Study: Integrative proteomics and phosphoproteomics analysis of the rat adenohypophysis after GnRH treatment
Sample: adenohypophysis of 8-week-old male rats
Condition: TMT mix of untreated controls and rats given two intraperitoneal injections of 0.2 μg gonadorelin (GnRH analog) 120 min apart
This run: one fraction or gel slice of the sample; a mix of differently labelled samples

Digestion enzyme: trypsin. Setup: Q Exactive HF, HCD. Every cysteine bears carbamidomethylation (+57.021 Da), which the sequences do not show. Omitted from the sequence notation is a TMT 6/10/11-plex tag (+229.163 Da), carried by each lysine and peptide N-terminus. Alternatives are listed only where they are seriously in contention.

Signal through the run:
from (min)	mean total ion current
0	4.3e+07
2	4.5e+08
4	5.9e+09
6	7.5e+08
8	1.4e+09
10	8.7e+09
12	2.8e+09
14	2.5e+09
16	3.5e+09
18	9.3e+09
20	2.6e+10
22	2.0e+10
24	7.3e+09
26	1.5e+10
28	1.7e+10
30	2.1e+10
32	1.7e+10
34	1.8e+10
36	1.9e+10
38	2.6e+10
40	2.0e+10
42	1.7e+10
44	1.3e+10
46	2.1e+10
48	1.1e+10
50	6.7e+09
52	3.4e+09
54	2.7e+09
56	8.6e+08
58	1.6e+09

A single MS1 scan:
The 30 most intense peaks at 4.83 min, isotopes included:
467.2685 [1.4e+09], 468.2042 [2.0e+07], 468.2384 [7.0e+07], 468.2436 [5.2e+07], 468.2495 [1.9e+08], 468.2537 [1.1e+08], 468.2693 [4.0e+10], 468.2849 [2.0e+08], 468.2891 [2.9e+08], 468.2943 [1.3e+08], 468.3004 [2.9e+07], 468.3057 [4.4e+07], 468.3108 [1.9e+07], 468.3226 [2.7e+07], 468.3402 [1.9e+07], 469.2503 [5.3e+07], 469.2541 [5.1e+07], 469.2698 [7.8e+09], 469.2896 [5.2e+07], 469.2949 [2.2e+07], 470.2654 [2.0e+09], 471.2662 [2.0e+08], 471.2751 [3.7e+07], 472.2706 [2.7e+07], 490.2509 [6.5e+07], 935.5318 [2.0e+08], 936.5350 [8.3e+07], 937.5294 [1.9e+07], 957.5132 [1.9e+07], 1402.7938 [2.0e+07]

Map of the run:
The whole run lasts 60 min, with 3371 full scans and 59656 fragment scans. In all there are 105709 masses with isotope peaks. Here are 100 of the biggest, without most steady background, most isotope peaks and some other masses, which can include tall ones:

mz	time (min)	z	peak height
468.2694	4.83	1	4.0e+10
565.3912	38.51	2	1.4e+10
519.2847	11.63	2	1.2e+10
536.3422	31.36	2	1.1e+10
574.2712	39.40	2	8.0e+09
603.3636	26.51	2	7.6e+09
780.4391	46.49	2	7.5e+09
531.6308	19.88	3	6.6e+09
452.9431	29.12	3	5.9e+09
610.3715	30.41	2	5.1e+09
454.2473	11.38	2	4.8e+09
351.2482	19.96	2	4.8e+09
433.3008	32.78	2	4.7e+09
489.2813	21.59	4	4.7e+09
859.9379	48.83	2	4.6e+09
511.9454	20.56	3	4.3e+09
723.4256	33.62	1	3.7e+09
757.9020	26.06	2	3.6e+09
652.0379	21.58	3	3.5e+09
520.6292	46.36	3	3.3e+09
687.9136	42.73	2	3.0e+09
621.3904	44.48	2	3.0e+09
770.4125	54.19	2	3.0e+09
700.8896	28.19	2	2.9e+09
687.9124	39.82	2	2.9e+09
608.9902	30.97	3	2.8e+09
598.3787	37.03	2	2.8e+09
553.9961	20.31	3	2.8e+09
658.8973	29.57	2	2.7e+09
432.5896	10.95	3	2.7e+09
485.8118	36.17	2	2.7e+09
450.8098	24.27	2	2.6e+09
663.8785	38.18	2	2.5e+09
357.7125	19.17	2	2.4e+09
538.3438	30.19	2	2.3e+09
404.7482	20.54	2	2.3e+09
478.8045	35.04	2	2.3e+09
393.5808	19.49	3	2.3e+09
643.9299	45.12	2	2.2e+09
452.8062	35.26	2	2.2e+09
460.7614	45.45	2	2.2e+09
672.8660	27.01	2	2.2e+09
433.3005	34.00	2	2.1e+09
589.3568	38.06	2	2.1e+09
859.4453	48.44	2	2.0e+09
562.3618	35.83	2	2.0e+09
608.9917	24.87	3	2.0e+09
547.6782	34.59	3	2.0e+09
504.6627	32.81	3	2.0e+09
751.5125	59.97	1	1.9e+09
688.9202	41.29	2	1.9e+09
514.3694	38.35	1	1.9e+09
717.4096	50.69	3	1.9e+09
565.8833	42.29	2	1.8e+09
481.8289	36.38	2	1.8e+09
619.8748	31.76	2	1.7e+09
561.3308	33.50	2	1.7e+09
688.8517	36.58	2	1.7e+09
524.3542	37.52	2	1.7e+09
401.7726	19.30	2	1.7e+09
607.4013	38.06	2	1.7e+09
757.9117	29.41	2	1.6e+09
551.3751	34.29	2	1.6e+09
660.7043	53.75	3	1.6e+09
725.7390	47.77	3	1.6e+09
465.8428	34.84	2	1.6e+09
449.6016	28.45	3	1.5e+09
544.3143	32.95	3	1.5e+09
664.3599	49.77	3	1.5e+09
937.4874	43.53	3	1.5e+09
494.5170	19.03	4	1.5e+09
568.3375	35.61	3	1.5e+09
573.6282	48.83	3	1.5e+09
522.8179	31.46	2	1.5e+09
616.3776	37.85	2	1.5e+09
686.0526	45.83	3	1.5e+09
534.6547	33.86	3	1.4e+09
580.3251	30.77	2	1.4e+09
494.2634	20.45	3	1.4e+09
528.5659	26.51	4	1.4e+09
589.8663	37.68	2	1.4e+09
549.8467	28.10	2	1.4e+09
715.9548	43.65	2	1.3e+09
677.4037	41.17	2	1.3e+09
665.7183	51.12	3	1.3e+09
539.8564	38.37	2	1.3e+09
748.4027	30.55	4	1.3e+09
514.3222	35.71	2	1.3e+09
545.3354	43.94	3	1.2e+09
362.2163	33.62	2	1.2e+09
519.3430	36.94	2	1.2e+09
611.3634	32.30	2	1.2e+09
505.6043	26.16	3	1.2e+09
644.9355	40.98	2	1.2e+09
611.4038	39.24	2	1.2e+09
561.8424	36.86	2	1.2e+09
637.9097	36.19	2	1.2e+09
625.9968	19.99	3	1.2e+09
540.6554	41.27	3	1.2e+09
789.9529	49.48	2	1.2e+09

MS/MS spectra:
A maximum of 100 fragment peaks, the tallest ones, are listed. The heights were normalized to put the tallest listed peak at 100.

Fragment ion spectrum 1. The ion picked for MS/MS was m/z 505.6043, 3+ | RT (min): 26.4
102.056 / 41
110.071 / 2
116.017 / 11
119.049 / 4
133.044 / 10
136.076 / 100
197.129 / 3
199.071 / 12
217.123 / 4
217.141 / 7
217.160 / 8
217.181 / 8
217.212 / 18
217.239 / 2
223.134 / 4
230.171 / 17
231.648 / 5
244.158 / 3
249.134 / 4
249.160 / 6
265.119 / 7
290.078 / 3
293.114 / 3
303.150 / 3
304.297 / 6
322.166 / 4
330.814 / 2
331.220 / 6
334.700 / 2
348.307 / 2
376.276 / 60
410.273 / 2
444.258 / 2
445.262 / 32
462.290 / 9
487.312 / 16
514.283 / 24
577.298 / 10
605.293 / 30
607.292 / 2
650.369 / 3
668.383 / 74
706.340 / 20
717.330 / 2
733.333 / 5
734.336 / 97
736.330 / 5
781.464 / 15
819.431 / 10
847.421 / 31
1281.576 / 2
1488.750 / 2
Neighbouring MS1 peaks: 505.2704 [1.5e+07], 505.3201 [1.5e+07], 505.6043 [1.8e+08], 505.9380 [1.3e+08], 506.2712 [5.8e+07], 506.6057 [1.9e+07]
Sequences that fit:
* TNCELYEK | confident, 99%
Peak assignments: 376.276 [y1] | 668.383 [y3] | 781.464 [y4] | 331.220 [b1] | 445.262 [b2] | 605.293 [b3] | 734.336 [b4] | 847.421 [b5] | 487.312 [y2-H2O] | 244.158 [y2-H2O++] | 650.369 [y3-H2O] | 577.298 [a3] | 706.340 [a4] | 265.119 [internal-YE-CO] | 293.114 [internal-YE] | 102.056 [imm E] | 133.044 [imm C(cam)] | 136.076 [imm Y] | 230.171 [whole tag]

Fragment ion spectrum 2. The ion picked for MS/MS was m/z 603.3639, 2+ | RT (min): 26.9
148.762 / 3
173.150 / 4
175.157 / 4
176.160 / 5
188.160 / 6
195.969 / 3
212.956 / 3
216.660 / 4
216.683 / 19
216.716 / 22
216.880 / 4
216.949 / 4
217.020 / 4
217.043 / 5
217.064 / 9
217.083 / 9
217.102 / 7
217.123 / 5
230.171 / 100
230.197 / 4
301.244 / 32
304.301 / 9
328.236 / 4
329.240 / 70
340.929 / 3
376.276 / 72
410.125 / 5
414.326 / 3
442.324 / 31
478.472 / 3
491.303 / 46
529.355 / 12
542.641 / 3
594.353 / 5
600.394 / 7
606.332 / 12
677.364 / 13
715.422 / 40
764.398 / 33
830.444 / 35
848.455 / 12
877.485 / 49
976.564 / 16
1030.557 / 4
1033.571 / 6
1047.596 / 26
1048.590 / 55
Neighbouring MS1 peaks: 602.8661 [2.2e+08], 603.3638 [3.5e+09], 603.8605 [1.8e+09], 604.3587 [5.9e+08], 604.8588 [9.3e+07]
Sequences that fit:
* VLSADDK | confident, 99%
Peak assignments: 376.276 [y1] | 491.303 [y2] | 606.332 [y3] | 677.364 [y4] | 764.398 [y5] | 877.485 [y6] | 329.240 [b1] | 442.324 [b2] | 529.355 [b3] | 600.394 [b4] | 715.422 [b5] | 830.444 [b6] | 301.244 [a1] | 414.326 [a2] | 594.353 [parent-H2O++] | 230.171 [whole tag]

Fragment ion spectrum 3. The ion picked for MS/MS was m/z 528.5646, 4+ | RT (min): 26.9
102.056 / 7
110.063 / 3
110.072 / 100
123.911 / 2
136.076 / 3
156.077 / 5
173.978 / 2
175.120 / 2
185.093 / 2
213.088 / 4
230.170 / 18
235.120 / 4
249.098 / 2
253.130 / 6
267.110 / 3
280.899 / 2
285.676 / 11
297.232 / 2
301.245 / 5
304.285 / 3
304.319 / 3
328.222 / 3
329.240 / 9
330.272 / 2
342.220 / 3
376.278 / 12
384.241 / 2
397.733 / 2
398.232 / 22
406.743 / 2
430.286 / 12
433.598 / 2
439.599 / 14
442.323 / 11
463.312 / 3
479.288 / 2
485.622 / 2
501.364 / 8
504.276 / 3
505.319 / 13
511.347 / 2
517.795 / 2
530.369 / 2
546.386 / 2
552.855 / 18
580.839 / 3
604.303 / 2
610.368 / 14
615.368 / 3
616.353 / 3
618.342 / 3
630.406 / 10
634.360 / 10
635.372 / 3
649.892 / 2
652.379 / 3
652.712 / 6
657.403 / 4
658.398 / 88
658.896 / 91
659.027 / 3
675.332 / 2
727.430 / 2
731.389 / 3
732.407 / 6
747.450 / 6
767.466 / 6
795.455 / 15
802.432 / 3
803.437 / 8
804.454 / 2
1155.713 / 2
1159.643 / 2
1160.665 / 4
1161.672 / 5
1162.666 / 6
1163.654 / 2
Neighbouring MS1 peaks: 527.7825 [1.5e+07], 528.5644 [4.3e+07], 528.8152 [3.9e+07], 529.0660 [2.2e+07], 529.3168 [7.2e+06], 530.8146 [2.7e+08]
Sequences that fit:
* VTVEHPDKLEEK | confident, 99%
Peak assignments: 376.278 [y1] | 505.319 [y2] | 634.360 [y3] | 747.450 [y4] | 552.855 [y5++] | 610.368 [y6++] | 658.896 [y7++] | 439.599 [y7+++] | 727.430 [y8++] | 329.240 [b1] | 430.286 [b2] | 658.398 [b4] | 795.455 [b5] | 398.232 [b5++] | 504.276 [b7++] | 616.353 [y3-H2O] | 649.892 [y7-H2O++] | 511.347 [b3-H2O] | 301.245 [a1] | 501.364 [a3] | 630.406 [a4] | 767.466 [a5] | 185.093 [internal-PD-CO] | 213.088 [internal-PD] | 235.120 [internal-HP] | 249.098 [internal-EH-H2O] | 267.110 [internal-EH] | 102.056 [imm E] | 110.072 [imm H] | 230.170 [whole tag]

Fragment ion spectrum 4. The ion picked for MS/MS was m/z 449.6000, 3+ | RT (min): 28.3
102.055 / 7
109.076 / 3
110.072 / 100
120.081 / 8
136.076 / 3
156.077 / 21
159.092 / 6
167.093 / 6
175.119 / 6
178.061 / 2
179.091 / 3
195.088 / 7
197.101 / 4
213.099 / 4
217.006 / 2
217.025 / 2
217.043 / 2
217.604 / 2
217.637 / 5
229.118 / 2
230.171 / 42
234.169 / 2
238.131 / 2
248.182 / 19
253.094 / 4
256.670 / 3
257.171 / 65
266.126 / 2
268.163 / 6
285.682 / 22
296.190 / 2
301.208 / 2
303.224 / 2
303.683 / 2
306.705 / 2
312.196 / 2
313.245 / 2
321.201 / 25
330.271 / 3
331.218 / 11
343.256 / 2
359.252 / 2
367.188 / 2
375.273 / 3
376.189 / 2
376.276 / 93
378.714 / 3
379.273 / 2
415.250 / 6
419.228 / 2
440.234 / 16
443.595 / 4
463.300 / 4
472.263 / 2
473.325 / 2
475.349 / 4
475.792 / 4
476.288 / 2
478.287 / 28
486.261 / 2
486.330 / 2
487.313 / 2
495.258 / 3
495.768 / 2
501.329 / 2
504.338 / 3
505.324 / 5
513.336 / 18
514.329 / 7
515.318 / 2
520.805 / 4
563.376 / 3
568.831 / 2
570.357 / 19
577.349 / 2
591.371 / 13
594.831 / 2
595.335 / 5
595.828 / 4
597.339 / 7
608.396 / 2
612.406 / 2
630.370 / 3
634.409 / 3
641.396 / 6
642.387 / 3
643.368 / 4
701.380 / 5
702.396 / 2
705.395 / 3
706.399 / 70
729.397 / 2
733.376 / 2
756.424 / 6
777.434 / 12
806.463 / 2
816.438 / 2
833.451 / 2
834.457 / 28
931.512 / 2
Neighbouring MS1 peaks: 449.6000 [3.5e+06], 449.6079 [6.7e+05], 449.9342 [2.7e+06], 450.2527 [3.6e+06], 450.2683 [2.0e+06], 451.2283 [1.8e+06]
Sequences that fit:
* TFLDAGHK | confident, 99%
Peak assignments: 376.276 [y1] | 513.336 [y2] | 257.171 [y2++] | 570.357 [y3] | 285.682 [y3++] | 641.396 [y4] | 321.201 [y4++] | 756.424 [y5] | 378.714 [y5++] | 331.218 [b1] | 478.287 [b2] | 591.371 [b3] | 706.399 [b4] | 777.434 [b5] | 834.457 [b6] | 486.261 [b7++] | 359.252 [y1-NH3] | 816.438 [b6-H2O] | 303.224 [a1] | 563.376 [a3] | 806.463 [a6] | 443.595 [parent-H2O+++] | 167.093 [internal-GH-CO] | 195.088 [internal-GH] | 229.118 [internal-LD] | 266.126 [internal-AGH] | 376.189 [internal-FLD] | 110.072 [imm H] | 120.081 [imm F] | 230.171 [whole tag]

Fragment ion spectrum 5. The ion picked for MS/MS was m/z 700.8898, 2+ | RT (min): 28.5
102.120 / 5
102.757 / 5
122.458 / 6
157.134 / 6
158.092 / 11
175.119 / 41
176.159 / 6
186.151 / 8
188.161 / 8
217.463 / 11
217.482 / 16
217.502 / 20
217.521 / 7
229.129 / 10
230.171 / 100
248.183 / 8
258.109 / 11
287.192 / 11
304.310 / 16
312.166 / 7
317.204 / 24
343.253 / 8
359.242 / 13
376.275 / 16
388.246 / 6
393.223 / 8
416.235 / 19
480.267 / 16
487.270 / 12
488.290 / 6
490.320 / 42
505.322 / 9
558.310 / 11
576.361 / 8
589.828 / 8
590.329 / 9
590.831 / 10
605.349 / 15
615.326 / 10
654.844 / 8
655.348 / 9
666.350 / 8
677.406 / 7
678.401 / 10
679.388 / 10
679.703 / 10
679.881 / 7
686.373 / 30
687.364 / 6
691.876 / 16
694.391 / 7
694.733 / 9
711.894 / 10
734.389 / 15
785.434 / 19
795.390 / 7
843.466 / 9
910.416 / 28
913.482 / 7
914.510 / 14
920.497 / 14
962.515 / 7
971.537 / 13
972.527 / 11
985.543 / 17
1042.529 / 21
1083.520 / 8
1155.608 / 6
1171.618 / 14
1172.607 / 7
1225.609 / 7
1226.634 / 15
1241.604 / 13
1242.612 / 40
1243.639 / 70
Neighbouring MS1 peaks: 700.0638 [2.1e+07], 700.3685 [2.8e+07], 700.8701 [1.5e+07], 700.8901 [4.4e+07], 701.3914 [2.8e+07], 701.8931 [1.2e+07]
Sequences that fit:
* GEAAGAVQELAR | confident, 99%
Peak assignments: 175.119 [y1] | 359.242 [y3] | 488.290 [y4] | 843.466 [y8] | 914.510 [y9] | 985.543 [y10] | 287.192 [b1] | 416.235 [b2] | 487.270 [b3] | 558.310 [b4] | 615.326 [b5] | 686.373 [b6] | 785.434 [b7] | 913.482 [b8] | 1042.529 [b9] | 1155.608 [b10] | 1226.634 [b11] | 158.092 [y1-NH3] | 229.129 [y2-NH3] | 388.246 [a2] | 691.876 [parent-H2O++] | 230.171 [whole tag]
Probably mixed in: SYWEDNK (2+), giving 376.275 [y1] | 480.267 [b2] | 490.320 [y2] | 605.349 [y3] | 734.389 [y4] | 795.390 [b4] | 910.416 [b5]

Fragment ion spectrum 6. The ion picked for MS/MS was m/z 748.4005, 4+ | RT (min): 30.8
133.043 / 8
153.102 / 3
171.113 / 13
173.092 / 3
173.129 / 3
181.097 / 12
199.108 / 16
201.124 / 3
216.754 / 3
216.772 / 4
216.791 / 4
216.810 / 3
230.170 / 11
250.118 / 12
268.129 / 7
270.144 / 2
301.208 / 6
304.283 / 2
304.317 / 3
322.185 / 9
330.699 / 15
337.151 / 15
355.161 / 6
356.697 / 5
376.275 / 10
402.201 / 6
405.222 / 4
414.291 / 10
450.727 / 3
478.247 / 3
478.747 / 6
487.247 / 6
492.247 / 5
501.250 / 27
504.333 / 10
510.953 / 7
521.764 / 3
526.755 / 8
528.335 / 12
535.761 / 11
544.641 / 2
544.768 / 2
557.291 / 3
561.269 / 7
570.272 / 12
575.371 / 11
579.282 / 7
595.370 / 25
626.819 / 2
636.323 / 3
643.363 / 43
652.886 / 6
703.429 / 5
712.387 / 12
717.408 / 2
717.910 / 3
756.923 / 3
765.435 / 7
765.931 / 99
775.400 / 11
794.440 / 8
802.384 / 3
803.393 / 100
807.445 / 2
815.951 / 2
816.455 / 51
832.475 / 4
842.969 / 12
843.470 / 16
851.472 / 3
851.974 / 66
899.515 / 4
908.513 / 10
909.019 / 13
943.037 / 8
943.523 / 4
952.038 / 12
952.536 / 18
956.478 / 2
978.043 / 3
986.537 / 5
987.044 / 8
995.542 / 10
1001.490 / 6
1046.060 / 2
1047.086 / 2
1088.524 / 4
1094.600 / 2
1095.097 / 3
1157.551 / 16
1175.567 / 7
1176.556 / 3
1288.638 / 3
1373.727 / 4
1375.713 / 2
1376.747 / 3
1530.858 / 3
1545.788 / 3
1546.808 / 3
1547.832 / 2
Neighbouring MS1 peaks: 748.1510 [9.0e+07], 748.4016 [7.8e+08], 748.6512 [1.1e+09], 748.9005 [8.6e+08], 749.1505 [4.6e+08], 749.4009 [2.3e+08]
Sequences that fit:
* AINDCPTSSLATPEDKEQAQK | confident, 99%
Peak assignments: 376.275 [y1] | 504.333 [y2] | 575.371 [y3] | 703.429 [y4] | 832.475 [y5] | 595.370 [y6++] | 652.886 [y7++] | 717.408 [y8++] | 1530.858 [y9] | 765.931 [y9++] | 510.953 [y9+++] | 816.455 [y10++] | 544.641 [y10+++] | 851.974 [y11++] | 908.513 [y12++] | 952.038 [y13++] | 995.542 [y14++] | 1046.060 [y15++] | 1094.600 [y16++] | 301.208 [b1] | 414.291 [b2] | 528.335 [b3] | 643.363 [b4] | 803.393 [b5] | 1001.490 [b7] | 1088.524 [b8] | 1175.567 [b9] | 1288.638 [b10] | 756.923 [y9-H2O++] | 807.445 [y10-H2O++] | 842.969 [y11-H2O++] | 843.470 [y11-NH3++] | 899.515 [y12-H2O++] | 943.037 [y13-H2O++] | 943.523 [y13-NH3++] | 986.537 [y14-H2O++] | 987.044 [y14-NH3++] | 1157.551 [b9-H2O] | 775.400 [a5] | 171.113 [internal-PT-CO] | 173.092 [internal-AT] | 173.129 [internal-SL-CO] | 181.097 [internal-PT-H2O] | 199.108 [internal-PT] | 201.124 [internal-SL] | 270.144 [internal-ATP] | 557.291 [internal-PTSSLA] | 133.043 [imm C(cam)] | 230.170 [whole tag] | 717.910 [y8++ isotope] | 909.019 [y12++ isotope] | 952.536 [y13++ isotope] | 1095.097 [y16++ isotope]

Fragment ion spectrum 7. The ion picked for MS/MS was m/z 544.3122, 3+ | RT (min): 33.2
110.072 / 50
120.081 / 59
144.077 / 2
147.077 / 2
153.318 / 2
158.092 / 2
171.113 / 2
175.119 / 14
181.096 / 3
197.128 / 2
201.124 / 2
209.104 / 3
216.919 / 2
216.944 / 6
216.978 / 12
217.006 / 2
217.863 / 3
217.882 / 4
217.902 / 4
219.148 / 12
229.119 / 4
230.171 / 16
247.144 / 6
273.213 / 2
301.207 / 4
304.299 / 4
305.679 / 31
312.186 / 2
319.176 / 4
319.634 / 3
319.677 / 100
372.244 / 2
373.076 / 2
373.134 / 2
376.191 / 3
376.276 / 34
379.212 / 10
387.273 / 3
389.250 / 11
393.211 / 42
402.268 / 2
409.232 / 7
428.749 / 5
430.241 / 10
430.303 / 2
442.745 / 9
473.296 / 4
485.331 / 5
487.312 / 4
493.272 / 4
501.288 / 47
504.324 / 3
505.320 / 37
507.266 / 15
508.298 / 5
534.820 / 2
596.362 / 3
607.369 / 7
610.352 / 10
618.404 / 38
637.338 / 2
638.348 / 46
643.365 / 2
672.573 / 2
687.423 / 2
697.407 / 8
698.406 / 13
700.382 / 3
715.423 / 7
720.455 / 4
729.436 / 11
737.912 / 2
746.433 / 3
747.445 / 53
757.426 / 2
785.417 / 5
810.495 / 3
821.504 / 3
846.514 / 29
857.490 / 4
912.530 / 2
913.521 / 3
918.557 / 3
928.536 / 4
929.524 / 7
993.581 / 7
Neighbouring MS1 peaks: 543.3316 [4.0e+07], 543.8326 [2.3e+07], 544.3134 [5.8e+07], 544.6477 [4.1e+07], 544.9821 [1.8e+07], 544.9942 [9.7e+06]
Sequences that fit:
* AEAHFVELEK | confident, 99%
Peak assignments: 376.276 [y1] | 505.320 [y2] | 618.404 [y3] | 747.445 [y4] | 846.514 [y5] | 993.581 [y6] | 301.207 [b1] | 501.288 [b3] | 638.348 [b4] | 319.677 [b4++] | 785.417 [b5] | 393.211 [b5++] | 442.745 [b6++] | 507.266 [b7++] | 487.312 [y2-H2O] | 729.436 [y4-H2O] | 273.213 [a1] | 473.296 [a3] | 610.352 [a4] | 201.124 [internal-VE-CO] | 209.104 [internal-AH] | 219.148 [internal-FV-CO] | 229.119 [internal-VE] | 247.144 [internal-FV] | 110.072 [imm H] | 120.081 [imm F] | 230.171 [whole tag]
Probably mixed in: TVPSTPTLVVPHR (3+), giving 175.119 [y1] | 409.232 [y3] | 508.298 [y4] | 607.369 [y5] | 715.423 [b5] | 720.455 [y6] | 821.504 [y7] | 913.521 [b7] | 918.557 [y8]

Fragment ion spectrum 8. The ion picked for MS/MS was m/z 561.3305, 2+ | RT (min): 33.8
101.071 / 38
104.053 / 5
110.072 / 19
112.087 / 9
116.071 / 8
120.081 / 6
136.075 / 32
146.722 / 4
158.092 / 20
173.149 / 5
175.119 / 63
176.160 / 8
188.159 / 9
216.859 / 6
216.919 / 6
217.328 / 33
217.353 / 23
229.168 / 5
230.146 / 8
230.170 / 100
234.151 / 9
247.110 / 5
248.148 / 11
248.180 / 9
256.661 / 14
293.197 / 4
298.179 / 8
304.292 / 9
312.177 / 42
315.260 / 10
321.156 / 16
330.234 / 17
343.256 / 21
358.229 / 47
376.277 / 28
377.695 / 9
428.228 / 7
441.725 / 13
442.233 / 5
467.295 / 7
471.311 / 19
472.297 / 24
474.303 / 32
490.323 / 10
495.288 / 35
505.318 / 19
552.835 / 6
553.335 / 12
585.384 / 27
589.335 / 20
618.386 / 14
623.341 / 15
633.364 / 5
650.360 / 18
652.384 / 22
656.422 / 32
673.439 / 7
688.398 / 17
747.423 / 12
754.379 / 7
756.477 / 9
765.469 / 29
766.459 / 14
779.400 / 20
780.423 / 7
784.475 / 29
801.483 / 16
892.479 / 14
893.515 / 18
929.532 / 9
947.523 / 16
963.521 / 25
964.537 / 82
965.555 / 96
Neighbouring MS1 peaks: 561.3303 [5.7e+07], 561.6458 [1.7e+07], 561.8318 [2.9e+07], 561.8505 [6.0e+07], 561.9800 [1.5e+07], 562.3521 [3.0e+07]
Sequences that fit:
* LELAQYR | confident, 98%
Peak assignments: 175.119 [y1] | 650.360 [y5] | 779.400 [y6] | 343.256 [b1] | 472.297 [b2] | 585.384 [b3] | 656.422 [b4] | 784.475 [b5] | 947.523 [b6] | 158.092 [y1-NH3] | 321.156 [y2-NH3] | 766.459 [b5-H2O] | 929.532 [b6-H2O] | 315.260 [a1] | 756.477 [a5] | 101.071 [imm Q] | 112.087 [imm R-NH3] | 136.075 [imm Y] | 230.170 [whole tag]
Probably mixed in: QHQMQLVDSIVR (3+), giving 474.303 [y4] | 495.288 [b2] | 589.335 [y5] | 688.398 [y6] | 801.483 [y7]

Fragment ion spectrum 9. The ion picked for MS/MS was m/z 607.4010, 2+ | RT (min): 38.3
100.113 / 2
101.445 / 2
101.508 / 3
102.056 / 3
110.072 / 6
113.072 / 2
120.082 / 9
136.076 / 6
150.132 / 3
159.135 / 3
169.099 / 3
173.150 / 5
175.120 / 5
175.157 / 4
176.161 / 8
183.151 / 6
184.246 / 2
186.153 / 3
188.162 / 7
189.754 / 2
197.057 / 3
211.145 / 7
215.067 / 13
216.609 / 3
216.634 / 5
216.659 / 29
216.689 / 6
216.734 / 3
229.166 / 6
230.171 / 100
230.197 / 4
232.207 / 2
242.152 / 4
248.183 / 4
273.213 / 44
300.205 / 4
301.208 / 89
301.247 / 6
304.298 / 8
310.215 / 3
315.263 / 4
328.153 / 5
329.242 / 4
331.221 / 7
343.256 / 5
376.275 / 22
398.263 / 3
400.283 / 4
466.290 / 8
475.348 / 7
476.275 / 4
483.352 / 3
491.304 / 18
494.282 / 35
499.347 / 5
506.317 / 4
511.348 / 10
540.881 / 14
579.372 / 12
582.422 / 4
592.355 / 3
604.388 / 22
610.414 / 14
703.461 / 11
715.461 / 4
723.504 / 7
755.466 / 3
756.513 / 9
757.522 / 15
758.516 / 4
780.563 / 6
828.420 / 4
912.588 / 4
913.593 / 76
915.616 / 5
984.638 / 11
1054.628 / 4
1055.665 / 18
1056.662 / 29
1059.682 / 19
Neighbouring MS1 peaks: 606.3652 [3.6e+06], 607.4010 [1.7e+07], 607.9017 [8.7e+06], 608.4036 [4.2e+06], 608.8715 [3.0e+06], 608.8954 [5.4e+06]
Sequences that fit:
* APLVLKD | confident, 98%
Peak assignments: 491.304 [y2] | 604.388 [y3] | 703.461 [y4] | 913.593 [y6] | 301.208 [b1] | 398.263 [b2] | 511.348 [b3] | 610.414 [b4] | 723.504 [b5] | 540.881 [b6++] | 273.213 [a1] | 483.352 [a3] | 582.422 [a4] | 310.215 [internal-PLV] | 230.171 [whole tag]

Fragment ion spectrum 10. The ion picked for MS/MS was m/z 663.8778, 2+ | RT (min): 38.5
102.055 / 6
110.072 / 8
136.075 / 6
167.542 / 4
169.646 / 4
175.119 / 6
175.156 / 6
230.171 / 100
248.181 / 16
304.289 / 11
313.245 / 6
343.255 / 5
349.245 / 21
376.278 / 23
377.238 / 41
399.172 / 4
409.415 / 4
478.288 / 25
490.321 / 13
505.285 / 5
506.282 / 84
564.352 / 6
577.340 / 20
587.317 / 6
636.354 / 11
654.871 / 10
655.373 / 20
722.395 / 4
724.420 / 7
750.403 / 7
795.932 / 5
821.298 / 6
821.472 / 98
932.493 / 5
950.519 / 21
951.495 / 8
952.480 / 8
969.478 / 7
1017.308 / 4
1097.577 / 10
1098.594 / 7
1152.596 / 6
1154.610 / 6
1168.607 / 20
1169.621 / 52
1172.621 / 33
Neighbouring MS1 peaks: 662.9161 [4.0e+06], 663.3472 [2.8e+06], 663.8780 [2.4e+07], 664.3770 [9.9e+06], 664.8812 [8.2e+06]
Sequences that fit:
* FEPFSNK | confident, 99%
Peak assignments: 376.278 [y1] | 490.321 [y2] | 724.420 [y4] | 821.472 [y5] | 950.519 [y6] | 377.238 [b1] | 506.282 [b2] | 750.403 [b4] | 932.493 [y6-H2O] | 349.245 [a1] | 478.288 [a2] | 654.871 [parent-H2O++] | 655.373 [parent-NH3++] | 102.055 [imm E] | 230.171 [whole tag]

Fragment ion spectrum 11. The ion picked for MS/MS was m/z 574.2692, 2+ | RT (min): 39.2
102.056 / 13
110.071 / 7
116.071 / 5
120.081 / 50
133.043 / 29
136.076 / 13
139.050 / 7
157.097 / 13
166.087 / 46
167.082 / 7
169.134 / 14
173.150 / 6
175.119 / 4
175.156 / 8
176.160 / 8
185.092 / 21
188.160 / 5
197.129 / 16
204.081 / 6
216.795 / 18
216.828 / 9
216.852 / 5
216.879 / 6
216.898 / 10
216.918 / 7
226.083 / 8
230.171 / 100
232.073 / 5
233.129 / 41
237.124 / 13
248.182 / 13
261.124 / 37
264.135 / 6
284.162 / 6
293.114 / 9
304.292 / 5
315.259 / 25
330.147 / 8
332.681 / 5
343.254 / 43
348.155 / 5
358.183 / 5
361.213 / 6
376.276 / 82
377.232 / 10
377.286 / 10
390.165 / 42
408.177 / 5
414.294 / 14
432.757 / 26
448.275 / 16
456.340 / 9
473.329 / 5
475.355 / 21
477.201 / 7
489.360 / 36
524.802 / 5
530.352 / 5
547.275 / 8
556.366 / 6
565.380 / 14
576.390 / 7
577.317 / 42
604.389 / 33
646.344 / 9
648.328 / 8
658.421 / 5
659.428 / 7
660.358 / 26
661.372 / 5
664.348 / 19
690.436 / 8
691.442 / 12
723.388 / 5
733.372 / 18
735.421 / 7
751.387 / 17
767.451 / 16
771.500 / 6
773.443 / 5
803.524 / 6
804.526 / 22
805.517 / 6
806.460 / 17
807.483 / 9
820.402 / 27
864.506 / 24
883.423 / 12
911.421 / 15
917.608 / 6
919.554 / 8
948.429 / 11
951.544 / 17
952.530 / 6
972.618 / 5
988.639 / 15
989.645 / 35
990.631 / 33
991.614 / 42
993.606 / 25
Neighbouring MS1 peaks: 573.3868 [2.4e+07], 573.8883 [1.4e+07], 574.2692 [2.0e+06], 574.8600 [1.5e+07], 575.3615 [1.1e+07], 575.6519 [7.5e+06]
Sequences that fit:
* FAESSCAF | confident, 99%
Peak assignments: 166.087 [y1] | 237.124 [y2] | 377.232 [b1] | 448.275 [b2] | 577.317 [b3] | 664.348 [b4] | 751.387 [b5] | 911.421 [b6] | 646.344 [b4-H2O] | 733.372 [b5-H2O] | 723.388 [a5] | 883.423 [a6] | 102.056 [imm E] | 120.081 [imm F] | 133.043 [imm C(cam)] | 230.171 [whole tag]

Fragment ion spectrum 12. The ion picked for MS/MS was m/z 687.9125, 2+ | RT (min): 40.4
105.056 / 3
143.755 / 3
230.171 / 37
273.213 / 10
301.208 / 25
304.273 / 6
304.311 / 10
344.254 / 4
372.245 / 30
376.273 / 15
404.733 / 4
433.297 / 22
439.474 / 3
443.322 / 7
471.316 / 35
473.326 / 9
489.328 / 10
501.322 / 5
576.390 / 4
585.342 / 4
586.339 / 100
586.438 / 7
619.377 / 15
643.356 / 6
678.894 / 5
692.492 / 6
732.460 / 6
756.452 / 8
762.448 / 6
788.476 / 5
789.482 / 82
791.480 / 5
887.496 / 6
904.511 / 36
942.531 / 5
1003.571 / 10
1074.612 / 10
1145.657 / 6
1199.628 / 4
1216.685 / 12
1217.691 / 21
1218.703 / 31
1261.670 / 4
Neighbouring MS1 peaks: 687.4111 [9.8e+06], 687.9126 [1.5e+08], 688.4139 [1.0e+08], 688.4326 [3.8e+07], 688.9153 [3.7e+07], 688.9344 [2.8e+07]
Sequences that fit:
* AAVN(+0.98)GLWGK | confident, 99%
Peak assignments: 376.273 [y1] | 433.297 [y2] | 619.377 [y3] | 732.460 [y4] | 789.482 [y5] | 904.511 [y6] | 1003.571 [y7] | 1074.612 [y8] | 301.208 [b1] | 372.245 [b2] | 471.316 [b3] | 586.339 [b4] | 643.356 [b5] | 756.452 [b6] | 942.531 [b7] | 887.496 [y6-NH3] | 273.213 [a1] | 344.254 [a2] | 443.322 [a3] | 678.894 [parent-H2O++] | 230.171 [whole tag]

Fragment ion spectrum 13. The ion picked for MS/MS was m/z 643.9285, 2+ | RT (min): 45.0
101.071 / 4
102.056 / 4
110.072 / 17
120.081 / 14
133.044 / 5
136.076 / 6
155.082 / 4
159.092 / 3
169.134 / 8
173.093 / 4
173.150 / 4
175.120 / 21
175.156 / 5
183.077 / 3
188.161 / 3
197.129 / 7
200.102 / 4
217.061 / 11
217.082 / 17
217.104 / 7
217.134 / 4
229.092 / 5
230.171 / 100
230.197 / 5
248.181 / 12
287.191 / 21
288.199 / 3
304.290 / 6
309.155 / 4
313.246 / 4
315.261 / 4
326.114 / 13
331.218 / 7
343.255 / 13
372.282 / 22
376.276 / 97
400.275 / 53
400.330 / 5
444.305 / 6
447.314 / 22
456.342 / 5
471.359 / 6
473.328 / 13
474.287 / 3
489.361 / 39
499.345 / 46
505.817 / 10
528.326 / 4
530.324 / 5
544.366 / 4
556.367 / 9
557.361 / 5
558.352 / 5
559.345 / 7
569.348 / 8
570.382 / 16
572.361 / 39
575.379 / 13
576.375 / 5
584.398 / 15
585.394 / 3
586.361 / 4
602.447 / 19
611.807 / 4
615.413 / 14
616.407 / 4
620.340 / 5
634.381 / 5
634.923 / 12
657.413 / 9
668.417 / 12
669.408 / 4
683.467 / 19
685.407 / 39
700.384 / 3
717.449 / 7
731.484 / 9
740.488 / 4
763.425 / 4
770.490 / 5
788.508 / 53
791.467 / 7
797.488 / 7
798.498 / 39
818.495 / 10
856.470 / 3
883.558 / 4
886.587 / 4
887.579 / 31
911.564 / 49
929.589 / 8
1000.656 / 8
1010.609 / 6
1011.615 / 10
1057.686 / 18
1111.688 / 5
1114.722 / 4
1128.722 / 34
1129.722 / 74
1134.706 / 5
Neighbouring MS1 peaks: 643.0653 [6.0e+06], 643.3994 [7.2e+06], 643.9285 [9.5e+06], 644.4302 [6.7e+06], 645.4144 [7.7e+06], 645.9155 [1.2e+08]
Sequences that fit:
* GLVGEIIK | confident, 99%
Peak assignments: 376.276 [y1] | 489.361 [y2] | 602.447 [y3] | 731.484 [y4] | 788.508 [y5] | 887.579 [y6] | 1000.656 [y7] | 287.191 [b1] | 400.275 [b2] | 499.345 [b3] | 556.367 [b4] | 685.407 [b5] | 798.498 [b6] | 911.564 [b7] | 770.490 [y5-H2O] | 372.282 [a2] | 657.413 [a5] | 634.923 [parent-H2O++] | 102.056 [imm E] | 230.171 [whole tag]

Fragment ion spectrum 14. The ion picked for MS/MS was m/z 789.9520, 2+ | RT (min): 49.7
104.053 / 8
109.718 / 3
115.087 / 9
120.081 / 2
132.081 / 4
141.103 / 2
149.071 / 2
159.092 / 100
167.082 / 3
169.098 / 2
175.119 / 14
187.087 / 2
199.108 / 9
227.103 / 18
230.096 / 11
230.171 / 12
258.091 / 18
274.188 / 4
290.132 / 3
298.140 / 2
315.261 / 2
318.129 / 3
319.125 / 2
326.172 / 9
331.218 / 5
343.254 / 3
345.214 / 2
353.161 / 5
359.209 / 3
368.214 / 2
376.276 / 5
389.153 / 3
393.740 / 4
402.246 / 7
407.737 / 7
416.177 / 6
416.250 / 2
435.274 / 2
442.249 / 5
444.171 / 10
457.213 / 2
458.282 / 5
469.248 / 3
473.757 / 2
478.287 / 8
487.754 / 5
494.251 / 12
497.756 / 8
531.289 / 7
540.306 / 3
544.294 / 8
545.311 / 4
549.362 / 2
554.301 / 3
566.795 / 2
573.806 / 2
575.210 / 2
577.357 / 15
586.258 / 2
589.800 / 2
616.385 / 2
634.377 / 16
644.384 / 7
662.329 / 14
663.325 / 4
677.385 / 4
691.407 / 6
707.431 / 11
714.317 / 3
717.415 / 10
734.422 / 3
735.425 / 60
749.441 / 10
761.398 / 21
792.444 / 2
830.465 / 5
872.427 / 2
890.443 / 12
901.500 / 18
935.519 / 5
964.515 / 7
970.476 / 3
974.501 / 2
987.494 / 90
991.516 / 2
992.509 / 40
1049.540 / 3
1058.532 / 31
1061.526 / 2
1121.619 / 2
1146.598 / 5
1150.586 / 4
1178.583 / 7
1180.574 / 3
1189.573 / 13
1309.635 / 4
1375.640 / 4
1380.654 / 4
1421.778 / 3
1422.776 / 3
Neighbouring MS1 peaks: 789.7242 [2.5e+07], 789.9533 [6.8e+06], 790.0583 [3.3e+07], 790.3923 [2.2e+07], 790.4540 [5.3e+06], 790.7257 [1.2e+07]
Sequences that fit:
* IDSVWPFEK | confident, 99%
Peak assignments: 376.276 [y1] | 749.441 [y4] | 935.519 [y5] | 1121.619 [y7] | 343.254 [b1] | 458.282 [b2] | 545.311 [b3] | 644.384 [b4] | 830.465 [b5] | 634.377 [y3-H2O] | 315.261 [a1] | 616.385 [a4] | 120.081 [imm F] | 159.092 [imm W] | 230.171 [whole tag]

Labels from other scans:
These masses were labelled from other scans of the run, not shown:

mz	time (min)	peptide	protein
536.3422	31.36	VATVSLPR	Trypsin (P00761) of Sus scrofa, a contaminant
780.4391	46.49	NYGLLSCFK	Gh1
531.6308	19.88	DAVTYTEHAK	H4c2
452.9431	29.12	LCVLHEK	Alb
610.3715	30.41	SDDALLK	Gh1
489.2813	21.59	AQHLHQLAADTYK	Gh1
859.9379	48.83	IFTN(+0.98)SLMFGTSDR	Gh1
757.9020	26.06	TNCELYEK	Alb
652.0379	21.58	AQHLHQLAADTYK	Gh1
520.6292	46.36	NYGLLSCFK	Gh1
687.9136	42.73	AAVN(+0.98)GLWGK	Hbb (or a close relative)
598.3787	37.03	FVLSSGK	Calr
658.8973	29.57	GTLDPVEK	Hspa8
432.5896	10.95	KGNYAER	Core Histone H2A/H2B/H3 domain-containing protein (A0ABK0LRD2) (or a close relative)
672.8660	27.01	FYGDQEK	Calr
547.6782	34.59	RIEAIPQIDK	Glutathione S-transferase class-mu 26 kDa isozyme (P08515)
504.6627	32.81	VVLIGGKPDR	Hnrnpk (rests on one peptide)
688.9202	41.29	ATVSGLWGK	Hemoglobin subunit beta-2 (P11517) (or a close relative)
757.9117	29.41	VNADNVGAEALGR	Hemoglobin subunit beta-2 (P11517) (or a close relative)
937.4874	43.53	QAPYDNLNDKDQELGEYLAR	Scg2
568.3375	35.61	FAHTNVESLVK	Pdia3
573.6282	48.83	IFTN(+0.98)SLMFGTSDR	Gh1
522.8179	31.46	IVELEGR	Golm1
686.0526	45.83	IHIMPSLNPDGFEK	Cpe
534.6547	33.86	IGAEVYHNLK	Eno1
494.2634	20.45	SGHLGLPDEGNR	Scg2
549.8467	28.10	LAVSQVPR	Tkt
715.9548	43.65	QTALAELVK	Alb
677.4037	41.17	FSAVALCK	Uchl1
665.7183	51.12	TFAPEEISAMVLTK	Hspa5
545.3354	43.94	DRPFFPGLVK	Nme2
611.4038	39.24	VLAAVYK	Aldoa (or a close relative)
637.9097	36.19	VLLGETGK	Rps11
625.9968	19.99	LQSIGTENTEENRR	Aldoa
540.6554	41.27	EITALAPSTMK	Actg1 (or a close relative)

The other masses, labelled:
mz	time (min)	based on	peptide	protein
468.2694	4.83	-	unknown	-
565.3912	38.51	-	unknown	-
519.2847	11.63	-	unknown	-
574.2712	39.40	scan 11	FAESSCAF	Gh1
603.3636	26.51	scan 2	VLSADDK	Hba1 (or a close relative)
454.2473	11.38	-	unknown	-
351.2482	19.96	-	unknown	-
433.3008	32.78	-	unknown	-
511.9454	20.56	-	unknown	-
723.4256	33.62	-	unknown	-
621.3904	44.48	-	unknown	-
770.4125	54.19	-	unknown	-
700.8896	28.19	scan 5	GEAAGAVQELAR	Pcsk1n
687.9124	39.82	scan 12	AAVN(+0.98)GLWGK	Hbb (or a close relative)
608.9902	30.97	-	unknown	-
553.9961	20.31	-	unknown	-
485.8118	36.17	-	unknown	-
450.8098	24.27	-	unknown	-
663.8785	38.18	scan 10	FEPFSNK	Calr
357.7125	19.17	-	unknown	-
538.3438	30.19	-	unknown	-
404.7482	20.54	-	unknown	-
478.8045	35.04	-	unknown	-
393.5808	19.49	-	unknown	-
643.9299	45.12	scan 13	GLVGEIIK	Nme2 (or a close relative)
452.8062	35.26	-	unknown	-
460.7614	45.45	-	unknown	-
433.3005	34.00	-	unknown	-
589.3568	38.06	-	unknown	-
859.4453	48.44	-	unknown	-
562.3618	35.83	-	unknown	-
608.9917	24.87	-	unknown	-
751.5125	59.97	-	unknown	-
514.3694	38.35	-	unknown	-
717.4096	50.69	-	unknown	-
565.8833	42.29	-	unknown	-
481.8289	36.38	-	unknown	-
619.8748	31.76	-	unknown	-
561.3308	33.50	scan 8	LELAQYR	Atp5f1a
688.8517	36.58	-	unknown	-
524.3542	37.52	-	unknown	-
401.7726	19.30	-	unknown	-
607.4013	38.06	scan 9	APLVLKD	Park7
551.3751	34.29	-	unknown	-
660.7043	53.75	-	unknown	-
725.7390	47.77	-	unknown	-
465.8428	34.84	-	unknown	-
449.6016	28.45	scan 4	TFLDAGHK	Pdia3
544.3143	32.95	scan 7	AEAHFVELEK	Chgb
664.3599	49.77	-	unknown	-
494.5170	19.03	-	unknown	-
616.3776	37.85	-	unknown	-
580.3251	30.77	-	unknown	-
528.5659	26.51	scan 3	VTVEHPDKLEEK	malE
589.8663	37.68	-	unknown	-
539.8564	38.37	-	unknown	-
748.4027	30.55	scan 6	AINDCPTSSLATPEDKEQAQK	Prl
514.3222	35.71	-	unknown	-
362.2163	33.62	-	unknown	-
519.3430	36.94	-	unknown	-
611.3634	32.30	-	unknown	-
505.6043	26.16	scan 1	TNCELYEK	Alb
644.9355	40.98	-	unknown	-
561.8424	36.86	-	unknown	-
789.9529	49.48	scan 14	IDSVWPFEK	Vat1

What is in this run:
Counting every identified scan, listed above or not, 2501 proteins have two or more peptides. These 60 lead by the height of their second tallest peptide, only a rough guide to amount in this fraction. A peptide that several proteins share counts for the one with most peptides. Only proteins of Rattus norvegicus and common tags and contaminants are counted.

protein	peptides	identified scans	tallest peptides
Somatotropin (Gh1, P01244)	28	384	8.0e+09 7.5e+09 5.1e+09
Albumin (Alb, P02770)	36	129	5.9e+09 4.3e+09 3.6e+09
Calreticulin (Calr, P18418)	13	41	2.8e+09 2.5e+09 2.2e+09
ATP synthase F(1) complex subunit alpha, mitochondrial (Atp5f1a, P15999)	12	21	1.9e+09 1.7e+09 3.5e+08
Nucleoside diphosphate kinase B (Nme2, P19804)	4	12	2.2e+09 1.7e+09 1.2e+09
Hemoglobin subunit beta-2 (P11517)	3	14	1.9e+09 1.6e+09 2.4e+07
Protein disulfide-isomerase A3 (Pdia3, P11598)	16	41	1.5e+09 1.5e+09 7.8e+08
Secretogranin-2 (Scg2, P10362)	29	70	1.5e+09 1.4e+09 1.4e+09
Fructose-bisphosphate aldolase A (Aldoa, P05065)	12	20	1.2e+09 1.2e+09 3.2e+08
Carboxypeptidase E (Cpe, P15087)	13	30	1.5e+09 1.1e+09 9.6e+08
Elongation factor 1-alpha 1 (Eef1a1, P62630)	7	16	1.0e+09 9.6e+08 2.0e+07
Large ribosomal subunit protein uL1 (Rpl10a, P62907)	4	6	1.1e+09 9.3e+08 9.4e+07
Hemoglobin subunit beta-1 (Hbb, P02091)	26	81	3.0e+09 9.1e+08 3.3e+08
Small ribosomal subunit protein eS12 (Rps12, P63324)	6	17	1.0e+09 9.1e+08 2.1e+08
Protein disulfide-isomerase (P4hb, P04785)	9	17	1.1e+09 8.9e+08 7.0e+08
Hypoxia up-regulated protein 1 (Hyou1, Q63617)	14	30	1.2e+09 8.3e+08 5.0e+08
Nucleophosmin (Npm1, P13084)	5	11	8.5e+08 8.1e+08 5.7e+07
Small ribosomal subunit protein uS17 (Rps11, P62282)	6	13	1.2e+09 7.3e+08 4.4e+08
Actin, cytoplasmic 2 (Actg1, P63259) (or a close relative)	14	34	1.2e+09 7.0e+08 1.1e+08
Endoplasmic reticulum chaperone BiP (Hspa5, P06761)	16	36	1.3e+09 6.4e+08 5.9e+08
Parkinson disease protein 7 homolog (Park7, O88767)	8	17	1.7e+09 6.4e+08 4.3e+07
Serotransferrin (Tf, P12346)	20	36	1.0e+09 6.1e+08 3.5e+08
Non-POU domain-containing octamer-binding protein (Nono, Q5FVM4)	11	19	6.1e+08 6.1e+08 3.9e+07
Alpha-1-inhibitor 3 (A1i3, P14046)	13	33	6.3e+08 5.9e+08 2.7e+08
Heat shock cognate 71 kDa protein (Hspa8, P63018)	14	34	2.7e+09 5.8e+08 4.8e+08
Aspartate aminotransferase, mitochondrial (Got2, P00507)	10	23	6.4e+08 5.6e+08 3.4e+08
Large ribosomal subunit protein uL13 (Rpl13a, P35427)	5	10	6.5e+08 5.4e+08 2.7e+08
Aldo-keto reductase family 1 member B1 (Akr1b1, P07943)	8	15	6.3e+08 5.3e+08 4.0e+08
Malate dehydrogenase, mitochondrial (Mdh2, P04636)	7	14	6.0e+08 5.1e+08 2.9e+08
Tubulin alpha-1A chain (Tuba1a, P68370) (or a close relative)	13	28	1.3e+09 5.0e+08 3.6e+08
Eukaryotic initiation factor 4A-II (Eif4a2, Q5RKI1)	9	17	5.1e+08 5.0e+08 1.7e+08
Small ribosomal subunit protein uS3 (Rps3, P62909)	5	13	5.3e+08 4.9e+08 3.1e+08
CDGSH iron-sulfur domain-containing protein 1 (Cisd1, B0K020)	2	9	5.9e+08 4.9e+08
Purine nucleoside phosphorylase (Pnp, P85973)	7	20	5.5e+08 4.6e+08 2.2e+08
Spliceosome RNA helicase Ddx39b (Ddx39b, Q63413)	5	9	5.2e+08 4.6e+08 2.7e+07
Ubiquitin-ribosomal protein eS31 fusion protein (Rps27a, P62982)	5	29	9.9e+08 4.5e+08 2.7e+08
Synaptic vesicle membrane protein VAT-1 homolog (Vat1, Q3MIE4)	7	21	1.2e+09 4.3e+08 2.3e+08
Clathrin heavy chain 1 (Cltc, P11442)	24	42	5.1e+08 4.2e+08 2.4e+08
Secretogranin-1 (Chgb, O35314)	10	18	1.5e+09 4.2e+08 3.4e+08
Transmembrane emp24 domain-containing protein 10 (Tmed10, Q63584)	3	4	8.7e+08 4.2e+08 7.7e+06
60 kDa heat shock protein, mitochondrial (Hspd1, P63039)	9	20	6.8e+08 4.1e+08 1.7e+08
Glucosidase II alpha subunit (Ganab, D3ZAN3)	5	14	7.1e+08 4.1e+08 4.7e+07
Heat shock protein HSP 90-beta (Hsp90ab1, P34058)	11	26	1.1e+09 4.0e+08 2.5e+08
Endoplasmin (Hsp90b1, Q66HD0)	9	25	8.4e+08 3.9e+08 2.5e+08
Annexin A6 (Anxa6, P48037)	9	21	5.0e+08 3.7e+08 1.9e+08
Complement C3 (C3, P01026)	10	19	3.6e+08 3.3e+08 1.3e+08
Small ribosomal subunit protein eS10 (Rps10, P63326)	5	10	6.8e+08 3.3e+08 8.3e+07
Elongation factor 1-gamma (Eef1g, Q68FR6)	4	9	4.8e+08 3.3e+08 7.5e+06
Dolichyl-diphosphooligosaccharide--protein glycosyltransferase subunit 1 (Rpn1, P07153)	11	17	4.7e+08 3.2e+08 3.0e+08
Transketolase (Tkt, P50137)	7	17	1.4e+09 3.2e+08 4.4e+07
Aspartate aminotransferase, cytoplasmic (Got1, P13221)	11	19	3.6e+08 3.1e+08 6.1e+07
Glutathione S-transferase class-mu 26 kDa isozyme (P08515, Schistosoma japonicum)	4	14	2.0e+09 3.1e+08 2.9e+08
Small ribosomal subunit protein uS15 (Rps13, P62278)	4	11	6.3e+08 3.1e+08 2.2e+08
Globin a1 (Hbb-b1, Q62669)	3	10	3.8e+08 3.1e+08 4.3e+06
Annexin A2 (Anxa2, Q07936)	5	8	3.4e+08 3.1e+08 2.7e+08
Aconitate hydratase, mitochondrial (Aco2, Q9ER34)	13	40	8.7e+08 3.0e+08 1.7e+08
ATP synthase F(1) complex catalytic subunit beta, mitochondrial (Atp5f1b, P10719)	12	27	9.6e+08 3.0e+08 2.5e+08
10 kDa heat shock protein, mitochondrial (Hspe1, P26772)	6	11	9.3e+08 3.0e+08 2.8e+08
Maltose/maltodextrin-binding periplasmic protein (malE, P0AEX9, Escherichia coli)	11	29	1.4e+09 2.9e+08 1.7e+08
Phosphoglycerate kinase 1 (Pgk1, P16617)	11	24	5.8e+08 2.9e+08 2.8e+08